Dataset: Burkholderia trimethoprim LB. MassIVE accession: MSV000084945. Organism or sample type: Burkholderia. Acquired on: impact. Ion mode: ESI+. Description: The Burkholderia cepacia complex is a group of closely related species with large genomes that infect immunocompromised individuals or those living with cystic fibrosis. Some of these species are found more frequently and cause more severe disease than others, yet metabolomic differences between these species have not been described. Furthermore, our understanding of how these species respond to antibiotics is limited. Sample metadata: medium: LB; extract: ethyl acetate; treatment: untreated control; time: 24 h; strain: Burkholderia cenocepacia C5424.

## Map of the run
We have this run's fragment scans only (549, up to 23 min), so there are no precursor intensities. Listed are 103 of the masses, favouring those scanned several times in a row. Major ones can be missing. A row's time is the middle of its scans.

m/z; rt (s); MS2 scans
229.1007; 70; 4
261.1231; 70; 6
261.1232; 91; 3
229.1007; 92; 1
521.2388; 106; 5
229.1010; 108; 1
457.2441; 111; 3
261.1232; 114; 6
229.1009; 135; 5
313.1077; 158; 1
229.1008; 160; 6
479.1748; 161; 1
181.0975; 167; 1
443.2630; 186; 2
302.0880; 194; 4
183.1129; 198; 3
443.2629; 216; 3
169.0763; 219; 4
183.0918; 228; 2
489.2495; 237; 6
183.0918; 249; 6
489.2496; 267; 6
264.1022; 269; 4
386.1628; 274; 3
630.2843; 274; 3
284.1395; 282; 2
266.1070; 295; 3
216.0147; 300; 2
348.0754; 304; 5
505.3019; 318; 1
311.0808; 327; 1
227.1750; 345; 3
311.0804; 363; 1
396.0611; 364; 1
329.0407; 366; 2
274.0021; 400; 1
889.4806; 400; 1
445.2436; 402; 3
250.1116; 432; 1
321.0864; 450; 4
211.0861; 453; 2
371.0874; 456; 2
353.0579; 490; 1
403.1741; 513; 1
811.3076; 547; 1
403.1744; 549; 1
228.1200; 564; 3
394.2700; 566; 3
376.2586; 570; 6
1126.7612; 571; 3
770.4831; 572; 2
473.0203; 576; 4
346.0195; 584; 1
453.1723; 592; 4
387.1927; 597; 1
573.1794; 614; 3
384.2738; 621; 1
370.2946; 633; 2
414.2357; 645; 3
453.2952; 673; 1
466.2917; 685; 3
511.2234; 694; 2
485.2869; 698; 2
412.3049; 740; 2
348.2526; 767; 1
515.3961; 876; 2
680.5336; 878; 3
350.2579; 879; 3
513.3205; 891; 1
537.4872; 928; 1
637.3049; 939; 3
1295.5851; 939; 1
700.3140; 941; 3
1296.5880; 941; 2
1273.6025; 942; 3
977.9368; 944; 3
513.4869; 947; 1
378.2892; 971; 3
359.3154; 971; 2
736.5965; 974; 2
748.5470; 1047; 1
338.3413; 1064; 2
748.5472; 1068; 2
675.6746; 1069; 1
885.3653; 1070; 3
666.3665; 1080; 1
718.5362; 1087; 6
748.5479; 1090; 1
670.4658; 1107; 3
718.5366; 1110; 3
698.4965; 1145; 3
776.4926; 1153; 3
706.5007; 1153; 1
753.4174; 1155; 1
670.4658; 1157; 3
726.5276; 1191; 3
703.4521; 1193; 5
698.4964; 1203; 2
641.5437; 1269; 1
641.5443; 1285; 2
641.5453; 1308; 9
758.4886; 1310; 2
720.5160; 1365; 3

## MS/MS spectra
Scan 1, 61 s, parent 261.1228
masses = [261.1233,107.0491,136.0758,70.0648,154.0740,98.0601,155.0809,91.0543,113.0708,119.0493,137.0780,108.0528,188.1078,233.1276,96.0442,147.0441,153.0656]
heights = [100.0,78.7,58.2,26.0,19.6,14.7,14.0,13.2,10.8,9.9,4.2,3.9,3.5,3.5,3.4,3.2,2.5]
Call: [M+H]+, C14H16N2O3, c1cc(O)ccc1CC1N=C(O)C2CCCN2C1=O, cyclo(tyrosyl-prolyl) [level 2] Stereochemistry is not determined.
Assigned peaks:
- 70.0648 C4H8N+ pyrrolinium (proline/pyrrolidine immonium)
- 91.0543 C7H7+ benzyl/tropylium
- 98.0601 C5H8NO+
- 107.0491 C7H7O+ hydroxybenzyl
- 113.0708 C5H9N2O+
- 119.0493 C8H7O+
- 136.0758 C8H10NO+ tyrosine immonium
- 147.0441 C9H7O2+
- 153.0656 C7H9N2O2+
- 154.0740 C7H10N2O2+•
- 155.0809 C7H11N2O2+
- 188.1078 C12H14NO+
- 233.1276 C13H17N2O2+

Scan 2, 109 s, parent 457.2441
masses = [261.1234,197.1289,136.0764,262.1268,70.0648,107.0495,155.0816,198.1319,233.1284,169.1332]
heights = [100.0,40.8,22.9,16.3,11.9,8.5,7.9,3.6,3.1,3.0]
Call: [M+H]+ of C24H32N4O5; a weak lead is Mabetailiamide, CC(C)C1NC(=O)C2CCCN2C(=O)C(Cc2ccc(O)cc2)NC(=O)C2CCCN2C1=O or something close to it. Estimated probability 0.60.
Assigned peaks:
- 70.0648 C4H8N+
- 107.0495 C7H7O+
- 136.0764 C8H10NO+
- 155.0816 C7H11N2O2+
- 197.1289 C10H17N2O2+
- 261.1234 C14H17N2O3+

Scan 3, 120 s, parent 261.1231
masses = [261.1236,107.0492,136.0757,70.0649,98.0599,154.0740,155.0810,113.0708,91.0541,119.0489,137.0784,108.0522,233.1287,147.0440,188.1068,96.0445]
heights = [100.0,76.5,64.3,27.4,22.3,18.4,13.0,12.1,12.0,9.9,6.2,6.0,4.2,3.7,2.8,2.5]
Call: cyclo(tyrosyl-prolyl), C14H16N2O3, [M+H]+, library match (level 2). SMILES c1cc(CC2N=C(O)C3CCCN3C2=O)ccc1O.
Assigned peaks:
- 70.0649 C4H8N+ pyrrolinium (proline/pyrrolidine immonium)
- 91.0541 C7H7+ benzyl/tropylium
- 98.0599 C5H8NO+
- 107.0492 C7H7O+ hydroxybenzyl
- 113.0708 C5H9N2O+
- 119.0489 C8H7O+
- 136.0757 C8H10NO+ tyrosine immonium
- 147.0440 C9H7O2+
- 154.0740 C7H10N2O2+•
- 155.0810 C7H11N2O2+
- 188.1068 C12H14NO+
- 233.1287 C13H17N2O2+
- 261.1236 C14H17N2O3+ precursor

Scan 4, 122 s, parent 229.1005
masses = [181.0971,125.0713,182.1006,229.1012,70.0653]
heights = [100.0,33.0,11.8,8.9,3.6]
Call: [M+H]+ of C10H16N2O2S; a weak lead is cyclo(methionylpropyl), CSCCC1NC(=O)C2CCCN2C1=O or something close to it. Estimated probability 0.60.
Assigned peaks:
- 125.0713 C6H9N2O+
- 181.0971 C9H13N2O2+
- 229.1012 C10H17N2O2S+ precursor

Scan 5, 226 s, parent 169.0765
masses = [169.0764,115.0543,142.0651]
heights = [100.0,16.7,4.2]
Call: [M+H]+ of C11H8N2; best candidate, uncertain: Norharman, c1ccc2c(c1)[nH]c1cnccc12. Estimated probability 0.54.
Structure candidates for C11H8N2 [M+H]+, most likely first:
- Norharman, c1ccc2c(c1)[nH]c1cnccc12 (0.54)
- 5-Carboline, c1ccc2c(c1)[nH]c1ccncc12 (0.04)
- none of these (0.42)
Assigned peaks:
- 115.0543 C9H7+
- 142.0651 C10H8N+
- 169.0764 C11H9N2+ precursor

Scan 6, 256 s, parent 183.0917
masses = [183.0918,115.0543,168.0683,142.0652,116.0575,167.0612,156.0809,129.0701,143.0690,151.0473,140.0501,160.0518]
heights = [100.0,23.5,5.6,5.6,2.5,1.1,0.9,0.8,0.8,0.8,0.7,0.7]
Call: C12H10N2, seen as [M+H]+; assigned to Harman, Cc1nccc2c1[nH]c1ccccc12. Estimated probability 0.93. Class: Harmala alkaloids.
Structure candidates for C12H10N2 [M+H]+, most likely first:
- Harman, Cc1nccc2c1[nH]c1ccccc12 (0.93)
- none of these (0.07)
Assigned peaks:
- 115.0543 C9H7+
- 142.0652 C10H8N+
- 167.0612 C11H7N2+
- 168.0683 C11H8N2+•
- 183.0918 C12H11N2+ precursor

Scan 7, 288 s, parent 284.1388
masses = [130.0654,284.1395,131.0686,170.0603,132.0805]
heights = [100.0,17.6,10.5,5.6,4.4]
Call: [M+H]+ of C16H17N3O2: cyclo(L-Trp-L-Pro), O=C1NC(Cc2c[nH]c3ccccc23)C(=O)N2CCCC12, or an isomer much like it. Estimated probability 0.98.
Assigned peaks:
- 130.0654 C9H8N+
- 132.0805 C9H10N+
- 170.0603 C11H8NO+
- 284.1395 C16H18N3O2+ precursor

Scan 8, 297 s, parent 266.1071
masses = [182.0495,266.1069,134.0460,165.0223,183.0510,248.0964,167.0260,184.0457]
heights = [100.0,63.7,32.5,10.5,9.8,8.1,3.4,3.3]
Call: Likely CSc1nc(NCC=C(C)CO)c2[nH]cnc2n1 (C11H15N5OS, [M+H]+). Estimated probability 0.73.
Structure candidates for C11H15N5OS [M+H]+, most likely first:
- CSc1nc(NCC=C(C)CO)c2[nH]cnc2n1 (0.73)
- none of these (0.27)
Assigned peaks:
- 134.0460 C5H4N5+
- 165.0223 C6H5N4S+
- 182.0495 C6H8N5S+
- 248.0964 C11H14N5S+
- 266.1069 C11H16N5OS+ precursor

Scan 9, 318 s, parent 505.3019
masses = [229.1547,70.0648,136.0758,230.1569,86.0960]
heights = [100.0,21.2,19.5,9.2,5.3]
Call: [M+H]+ of C26H40N4O6; a weak lead is CCC(C)C(NC(=O)C1CCCN1C(=O)C(NC(=O)C(N)Cc1ccc(O)cc1)C(C)CC)C(=O)O or something close to it. Estimated probability 0.53.
Assigned peaks:
- 70.0648 C4H8N+
- 86.0960 C5H12N+
- 136.0758 C8H10NO+
- 229.1547 C11H21N2O3+

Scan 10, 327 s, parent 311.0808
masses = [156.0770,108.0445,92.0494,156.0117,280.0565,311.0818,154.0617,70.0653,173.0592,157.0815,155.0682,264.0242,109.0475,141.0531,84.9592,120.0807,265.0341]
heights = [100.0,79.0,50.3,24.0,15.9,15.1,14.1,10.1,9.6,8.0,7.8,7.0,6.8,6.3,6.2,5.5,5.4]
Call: Tentative: Sulfadimethoxine (C12H14N4O4S, [M+H]+), COc1cc(NS(=O)(=O)c2ccc(N)cc2)nc(OC)n1, or a close isomer. Ambiguous: Sulfadoxine (COc1ncnc(NS(=O)(=O)c2ccc(N)cc2)c1OC) fits too.
Assigned peaks:
- 92.0494 C6H6N+
- 108.0445 C6H6NO+
- 154.0617 C6H8N3O2+
- 156.0117 C6H6NO2S+
- 156.0770 C6H10N3O2+
- 311.0818 C12H15N4O4S+ precursor

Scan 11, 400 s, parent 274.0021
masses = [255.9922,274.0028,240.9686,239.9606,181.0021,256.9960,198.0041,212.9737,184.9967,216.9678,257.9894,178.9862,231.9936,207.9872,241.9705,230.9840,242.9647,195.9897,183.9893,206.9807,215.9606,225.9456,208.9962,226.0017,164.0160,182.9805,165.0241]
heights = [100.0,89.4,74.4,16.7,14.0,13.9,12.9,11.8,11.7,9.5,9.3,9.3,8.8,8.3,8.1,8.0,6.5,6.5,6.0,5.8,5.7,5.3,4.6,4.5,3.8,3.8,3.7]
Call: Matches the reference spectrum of 7-hydroxy-5,8-bis(methylsulanyl)-4H-1,4-benzothiazin-3-one. Formula C10H11NO2S3, ion [M+H]+, structure CSc1cc(O)c(SC)c2c1NC(=O)CS2.
Assigned peaks:
- 164.0160 C8H6NOS+
- 181.0021 C8H7NS2+•
- 183.9893 C7H6NOS2+
- 184.9967 C7H7NOS2+•
- 198.0041 C8H8NOS2+
- 212.9737 C8H7NS3+•
- 215.9606 C7H6NOS3+
- 239.9606 C9H6NOS3+
- 240.9686 C9H7NOS3+•
- 255.9922 C10H10NOS3+
- 274.0028 C10H12NO2S3+ precursor

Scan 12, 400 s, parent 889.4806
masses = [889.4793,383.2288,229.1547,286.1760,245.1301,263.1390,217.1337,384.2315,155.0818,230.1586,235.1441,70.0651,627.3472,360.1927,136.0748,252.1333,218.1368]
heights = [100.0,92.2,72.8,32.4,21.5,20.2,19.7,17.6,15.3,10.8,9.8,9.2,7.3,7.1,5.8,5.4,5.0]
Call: [M+H]+ of C46H64N8O10; a weak lead is CCC(C)C(NC(=O)C1CCCN1C(=O)CNC(=O)C1CCCN1C(=O)C(Cc1ccccc1)NC(=O)C1CCCN1C(=O)C(Cc1ccc(O)cc1)NC(=O)C(N)C(C)C)C(=O)O or something close to it. Estimated probability 0.51.
Structure candidates for C46H64N8O10 [M+H]+, most likely first:
- CCC(C)C(NC(=O)C1CCCN1C(=O)CNC(=O)C1CCCN1C(=O)C(Cc1ccccc1)NC(=O)C1CCCN1C(=O)C(Cc1ccc(O)cc1)NC(=O)C(N)C(C)C)C(=O)O (0.38)
- none of these (0.62)
Assigned peaks:
- 70.0651 C4H8N+
- 136.0748 C8H10NO+
- 155.0818 C7H11N2O2+
- 217.1337 C13H17N2O+
- 229.1547 C11H21N2O3+
- 235.1441 C13H19N2O2+
- 263.1390 C14H19N2O3+
- 889.4793 C46H65N8O10+ precursor

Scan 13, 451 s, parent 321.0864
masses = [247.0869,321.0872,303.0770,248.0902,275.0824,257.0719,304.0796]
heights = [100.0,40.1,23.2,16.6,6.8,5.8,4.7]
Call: Ion C18H13N2O4+, likely [M+H]+ of C18H12N2O4; structure open. Estimated probability 0.73.
Assigned peaks:
- 247.0869 C16H11N2O+
- 257.0719 C17H9N2O+
- 275.0824 C17H11N2O2+
- 303.0770 C18H11N2O3+
- 321.0872 C18H13N2O4+ precursor

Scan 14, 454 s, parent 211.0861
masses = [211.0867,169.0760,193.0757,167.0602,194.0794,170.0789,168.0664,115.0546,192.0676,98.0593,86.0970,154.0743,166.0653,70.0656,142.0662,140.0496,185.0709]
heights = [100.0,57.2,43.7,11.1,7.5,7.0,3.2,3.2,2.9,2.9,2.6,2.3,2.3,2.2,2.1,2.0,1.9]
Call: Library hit: 1-acetyl beta carboline; C13H10N2O; [M+H]+; CC(=O)c1nccc2c1[nH]c1ccccc12.
Assigned peaks:
- 166.0653 C12H8N+
- 167.0602 C11H7N2+
- 169.0760 C11H9N2+
- 185.0709 C11H9N2O+
- 193.0757 C13H9N2+
- 211.0867 C13H11N2O+ precursor

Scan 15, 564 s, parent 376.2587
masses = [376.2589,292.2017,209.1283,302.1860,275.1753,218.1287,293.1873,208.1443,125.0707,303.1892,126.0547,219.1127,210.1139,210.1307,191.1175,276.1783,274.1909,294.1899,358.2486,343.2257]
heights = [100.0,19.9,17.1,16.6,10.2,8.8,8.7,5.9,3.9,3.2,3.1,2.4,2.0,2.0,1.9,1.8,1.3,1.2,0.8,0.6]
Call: Likely CC(C)(C)C(=O)Nc1cc(NC(=O)C(C)(C)C)cc(NC(=O)C(C)(C)C)c1 (C21H33N3O3, [M+H]+). Estimated probability 0.71. Class: Benzene and substituted derivatives.
Structure candidates for C21H33N3O3 [M+H]+, most likely first:
- CC(C)(C)C(=O)Nc1cc(NC(=O)C(C)(C)C)cc(NC(=O)C(C)(C)C)c1 (0.71)
- none of these (0.29)
Assigned peaks:
- 125.0707 C6H9N2O+
- 126.0547 C6H8NO2+
- 191.1175 C11H15N2O+
- 208.1443 C11H18N3O+
- 209.1283 C11H17N2O2+
- 218.1287 C12H16N3O+
- 219.1127 C12H15N2O2+
- 274.1909 C16H24N3O+
- 275.1753 C16H23N2O2+
- 292.2017 C16H26N3O2+
- 293.1873 C16H25N2O3+
- 302.1860 C17H24N3O2+
- 358.2486 C21H32N3O2+
- 376.2589 C21H34N3O3+ precursor

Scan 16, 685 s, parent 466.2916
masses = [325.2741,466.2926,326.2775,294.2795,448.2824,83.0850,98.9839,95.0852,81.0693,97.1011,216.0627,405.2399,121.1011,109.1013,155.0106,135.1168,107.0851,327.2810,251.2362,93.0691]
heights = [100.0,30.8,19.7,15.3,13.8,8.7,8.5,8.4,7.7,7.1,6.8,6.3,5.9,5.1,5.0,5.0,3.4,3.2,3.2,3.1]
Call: [M+H]+ of LPE 17:1, C22H44NO7P (rule-based lipid annotation). The chain is known only by its carbons and double bonds.
Assigned peaks:
- 81.0693 C6H9+
- 83.0850 C6H11+
- 95.0852 C7H11+
- 97.1011 C7H13+
- 98.9839 H4O4P+
- 109.1013 C8H13+
- 121.1011 C9H13+
- 135.1168 C10H15+
- 155.0106 C3H8O5P+
- 216.0627 C5H15NO6P+
- 294.2795 C19H36NO+
- 325.2741 C20H37O3+
- 405.2399 C20H38O6P+
- 448.2824 C22H43NO6P+
- 466.2926 C22H45NO7P+ precursor

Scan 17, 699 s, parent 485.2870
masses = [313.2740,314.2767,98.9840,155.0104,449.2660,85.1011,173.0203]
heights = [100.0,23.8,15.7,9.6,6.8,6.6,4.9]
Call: Lipid LPG 16:0 (C22H45O9P, [M+H]+), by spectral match.
Assigned peaks:
- 155.0104 C3H8O5P+
- 173.0203 C3H10O6P+
- 313.2740 C19H37O3+
- 449.2660 C22H42O7P+

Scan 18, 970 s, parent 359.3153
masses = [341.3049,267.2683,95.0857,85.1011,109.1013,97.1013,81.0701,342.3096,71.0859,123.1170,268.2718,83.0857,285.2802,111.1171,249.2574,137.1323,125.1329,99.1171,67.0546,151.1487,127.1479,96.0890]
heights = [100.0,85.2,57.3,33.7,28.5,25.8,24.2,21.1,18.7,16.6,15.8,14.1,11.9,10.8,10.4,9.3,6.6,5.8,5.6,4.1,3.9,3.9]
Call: C21H42O4, [M+H]+: MG 18:0 or an isomer (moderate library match). The spectrum gives chain length, not branching or attachment site.
Assigned peaks:
- 67.0546 C5H7+
- 71.0859 C5H11+
- 81.0701 C6H9+
- 83.0857 C6H11+
- 85.1011 C6H13+
- 95.0857 C7H11+
- 97.1013 C7H13+
- 99.1171 C7H15+
- 109.1013 C8H13+
- 111.1171 C8H15+
- 123.1170 C9H15+
- 125.1329 C9H17+
- 137.1323 C10H17+
- 151.1487 C11H19+
- 249.2574 C18H33+
- 267.2683 C18H35O+
- 285.2802 C18H37O2+
- 341.3049 C21H41O3+

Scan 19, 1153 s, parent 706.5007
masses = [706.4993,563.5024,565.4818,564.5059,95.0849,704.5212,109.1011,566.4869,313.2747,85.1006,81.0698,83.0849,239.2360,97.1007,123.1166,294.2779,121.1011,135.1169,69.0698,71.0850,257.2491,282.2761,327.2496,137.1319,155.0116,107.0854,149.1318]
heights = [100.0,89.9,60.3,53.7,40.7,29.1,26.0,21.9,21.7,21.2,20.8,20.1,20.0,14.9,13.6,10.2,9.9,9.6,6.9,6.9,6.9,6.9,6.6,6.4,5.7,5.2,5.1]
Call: Tentatively the lipid PE 32:1;O (C37H72NO9P, [M+H]+). Estimated probability 0.78.
Assigned peaks:
- 69.0698 C5H9+
- 71.0850 C5H11+
- 81.0698 C6H9+
- 83.0849 C6H11+
- 85.1006 C6H13+
- 95.0849 C7H11+
- 97.1007 C7H13+
- 107.0854 C8H11+
- 109.1011 C8H13+
- 121.1011 C9H13+
- 123.1166 C9H15+
- 135.1169 C10H15+
- 137.1319 C10H17+
- 149.1318 C11H17+
- 239.2360 C16H31O+
- 257.2491 C16H33O2+
- 294.2779 C19H36NO+
- 313.2747 C19H37O3+
- 563.5024 C36H67O4+
- 565.4818 C35H65O5+
- 706.4993 C37H73NO9P+ precursor

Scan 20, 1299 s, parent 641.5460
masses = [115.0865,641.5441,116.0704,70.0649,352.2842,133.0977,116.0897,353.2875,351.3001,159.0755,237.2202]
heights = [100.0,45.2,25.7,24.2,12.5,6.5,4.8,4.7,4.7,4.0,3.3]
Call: Ion C37H73N2O6+, likely [M+H]+ of C37H72N2O6; structure open. Estimated probability 0.84. Class: Carboxylic acids and derivatives.
Assigned peaks:
- 70.0649 C4H8N+
- 115.0865 C5H11N2O+
- 116.0704 C5H10NO2+
- 133.0977 C5H13N2O2+
- 159.0755 C6H11N2O3+
- 351.3001 C21H39N2O2+
- 352.2842 C21H38NO3+
- 641.5441 C37H73N2O6+ precursor

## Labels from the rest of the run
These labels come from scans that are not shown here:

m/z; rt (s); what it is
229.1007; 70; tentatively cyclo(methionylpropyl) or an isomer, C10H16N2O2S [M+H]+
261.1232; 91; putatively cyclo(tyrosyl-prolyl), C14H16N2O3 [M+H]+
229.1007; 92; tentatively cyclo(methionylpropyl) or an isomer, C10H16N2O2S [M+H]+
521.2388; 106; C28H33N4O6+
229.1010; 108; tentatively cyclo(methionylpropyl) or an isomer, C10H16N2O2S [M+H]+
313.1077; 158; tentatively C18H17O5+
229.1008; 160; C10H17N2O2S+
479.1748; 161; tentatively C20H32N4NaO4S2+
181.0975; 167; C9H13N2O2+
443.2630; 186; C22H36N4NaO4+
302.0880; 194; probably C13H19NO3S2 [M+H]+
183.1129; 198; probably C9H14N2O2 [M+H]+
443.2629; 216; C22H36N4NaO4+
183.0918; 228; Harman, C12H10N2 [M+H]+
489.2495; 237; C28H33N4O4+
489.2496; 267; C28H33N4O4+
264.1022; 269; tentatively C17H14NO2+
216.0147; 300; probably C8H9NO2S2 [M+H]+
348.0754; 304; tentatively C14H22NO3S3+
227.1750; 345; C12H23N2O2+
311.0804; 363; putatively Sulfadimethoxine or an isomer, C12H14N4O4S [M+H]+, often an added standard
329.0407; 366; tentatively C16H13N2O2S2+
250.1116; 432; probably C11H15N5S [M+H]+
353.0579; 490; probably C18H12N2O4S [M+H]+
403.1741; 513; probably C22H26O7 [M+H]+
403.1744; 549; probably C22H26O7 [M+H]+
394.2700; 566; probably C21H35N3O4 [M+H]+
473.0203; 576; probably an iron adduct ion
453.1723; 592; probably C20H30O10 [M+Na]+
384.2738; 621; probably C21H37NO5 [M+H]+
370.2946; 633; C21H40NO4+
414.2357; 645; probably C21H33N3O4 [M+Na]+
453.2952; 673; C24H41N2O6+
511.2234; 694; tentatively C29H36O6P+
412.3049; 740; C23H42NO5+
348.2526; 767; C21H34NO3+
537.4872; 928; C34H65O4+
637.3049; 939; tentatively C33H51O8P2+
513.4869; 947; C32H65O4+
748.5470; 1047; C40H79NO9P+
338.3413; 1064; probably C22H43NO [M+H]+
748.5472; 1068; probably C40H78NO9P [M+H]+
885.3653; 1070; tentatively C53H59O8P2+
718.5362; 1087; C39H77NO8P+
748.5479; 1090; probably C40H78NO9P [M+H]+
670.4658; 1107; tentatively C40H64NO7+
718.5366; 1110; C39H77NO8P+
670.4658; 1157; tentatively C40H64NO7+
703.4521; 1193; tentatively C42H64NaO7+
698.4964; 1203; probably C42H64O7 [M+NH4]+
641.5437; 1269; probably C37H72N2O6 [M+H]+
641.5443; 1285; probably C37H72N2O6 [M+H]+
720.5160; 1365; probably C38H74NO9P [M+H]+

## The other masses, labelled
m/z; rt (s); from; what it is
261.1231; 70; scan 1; putatively cyclo(tyrosyl-prolyl), C14H16N2O3 [M+H]+
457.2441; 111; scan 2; tentatively Mabetailiamide or an isomer, C24H32N4O5 [M+H]+
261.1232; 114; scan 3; putatively cyclo(tyrosyl-prolyl), C14H16N2O3 [M+H]+
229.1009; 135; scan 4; tentatively cyclo(methionylpropyl) or an isomer, C10H16N2O2S [M+H]+
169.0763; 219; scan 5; tentatively Norharman, C11H8N2 [M+H]+
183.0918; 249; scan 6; Harman, C12H10N2 [M+H]+
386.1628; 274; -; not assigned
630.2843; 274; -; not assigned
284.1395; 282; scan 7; cyclo(L-Trp-L-Pro) or an isomer, C16H17N3O2 [M+H]+
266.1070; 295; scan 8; likely CSc1nc(NCC=C(C)CO)c2[nH]cnc2n1, C11H15N5OS [M+H]+
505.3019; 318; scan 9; tentatively CCC(C)C(NC(=O)C1CCCN1C(=O)C(NC(=O)C(N)Cc1ccc(O)cc1)C(C)CC)C(=O)O or an isomer, C26H40N4O6 [M+H]+
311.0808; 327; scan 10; tentatively Sulfadimethoxine or an isomer, C12H14N4O4S [M+H]+, often an added standard
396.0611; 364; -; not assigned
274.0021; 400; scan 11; putatively 7-hydroxy-5,8-bis(methylsulanyl)-4H-1,4-benzothiazin-3-one, C10H11NO2S3 [M+H]+
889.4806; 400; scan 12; tentatively CCC(C)C(NC(=O)C1CCCN1C(=O)CNC(=O)C1CCCN1C(=O)C(Cc1ccccc1)NC(=O)C1CCCN1C(=O)C(Cc1ccc(O)cc1)NC(=O)C(N)C(C)C)C(=O)O or an isomer, C46H64N8O10 [M+H]+
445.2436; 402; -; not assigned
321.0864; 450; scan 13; probably C18H12N2O4 [M+H]+
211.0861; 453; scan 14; putatively 1-acetyl beta carboline, C13H10N2O [M+H]+
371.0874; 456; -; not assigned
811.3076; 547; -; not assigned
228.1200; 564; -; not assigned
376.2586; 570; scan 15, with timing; likely CC(C)(C)C(=O)Nc1cc(NC(=O)C(C)(C)C)cc(NC(=O)C(C)(C)C)c1, C21H33N3O3 [M+H]+, usually a lab contaminant, though it may just be [M+H-H2O]+ of the molecule that gives 394.2700 (C21H35N3O4)
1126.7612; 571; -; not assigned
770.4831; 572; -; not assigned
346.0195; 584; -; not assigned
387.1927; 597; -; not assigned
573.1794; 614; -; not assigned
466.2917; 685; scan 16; LPE 17:1, C22H44NO7P [M+H]+
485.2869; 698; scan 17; putatively LPG 16:0, C22H45O9P [M+H]+
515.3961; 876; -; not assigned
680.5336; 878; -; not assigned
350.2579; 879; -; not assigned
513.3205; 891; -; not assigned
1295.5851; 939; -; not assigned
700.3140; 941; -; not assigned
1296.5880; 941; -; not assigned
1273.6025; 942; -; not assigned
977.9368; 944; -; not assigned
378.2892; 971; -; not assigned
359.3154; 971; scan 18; tentatively MG 18:0 or an isomer, C21H42O4 [M+H]+
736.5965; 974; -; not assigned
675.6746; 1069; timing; probably [2M+H]+ of the molecule that gives 338.3413 (C22H43NO)
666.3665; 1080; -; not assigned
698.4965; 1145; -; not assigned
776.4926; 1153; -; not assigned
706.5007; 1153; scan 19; tentatively PE 32:1;O, C37H72NO9P [M+H]+
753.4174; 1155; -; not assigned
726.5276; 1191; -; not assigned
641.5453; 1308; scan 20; probably C37H72N2O6 [M+H]+
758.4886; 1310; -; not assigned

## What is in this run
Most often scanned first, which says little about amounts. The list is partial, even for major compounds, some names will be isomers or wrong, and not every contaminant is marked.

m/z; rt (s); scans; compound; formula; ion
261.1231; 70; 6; putatively cyclo(tyrosyl-prolyl); C14H16N2O3; [M+H]+
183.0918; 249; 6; Harman; C12H10N2; [M+H]+
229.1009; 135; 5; tentatively cyclo(methionylpropyl) or an isomer; C10H16N2O2S; [M+H]+
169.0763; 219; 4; tentatively Norharman; C11H8N2; [M+H]+
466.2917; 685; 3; LPE 17:1; C22H44NO7P; [M+H]+
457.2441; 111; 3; tentatively Mabetailiamide or an isomer; C24H32N4O5; [M+H]+
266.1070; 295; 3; likely CSc1nc(NCC=C(C)CO)c2[nH]cnc2n1; C11H15N5OS; [M+H]+
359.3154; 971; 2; tentatively MG 18:0 or an isomer; C21H42O4; [M+H]+
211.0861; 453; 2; putatively 1-acetyl beta carboline; C13H10N2O; [M+H]+
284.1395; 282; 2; cyclo(L-Trp-L-Pro) or an isomer; C16H17N3O2; [M+H]+
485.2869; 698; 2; putatively LPG 16:0; C22H45O9P; [M+H]+
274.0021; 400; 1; putatively 7-hydroxy-5,8-bis(methylsulanyl)-4H-1,4-benzothiazin-3-one; C10H11NO2S3; [M+H]+
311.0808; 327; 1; tentatively Sulfadimethoxine or an isomer, often an added standard; C12H14N4O4S; [M+H]+
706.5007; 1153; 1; tentatively PE 32:1;O; C37H72NO9P; [M+H]+
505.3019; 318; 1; tentatively CCC(C)C(NC(=O)C1CCCN1C(=O)C(NC(=O)C(N)Cc1ccc(O)cc1)C(C)CC)C(=O)O or an isomer; C26H40N4O6; [M+H]+
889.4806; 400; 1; tentatively CCC(C)C(NC(=O)C1CCCN1C(=O)CNC(=O)C1CCCN1C(=O)C(Cc1ccccc1)NC(=O)C1CCCN1C(=O)C(Cc1ccc(O)cc1)NC(=O)C(N)C(C)C)C(=O)O or an isomer; C46H64N8O10; [M+H]+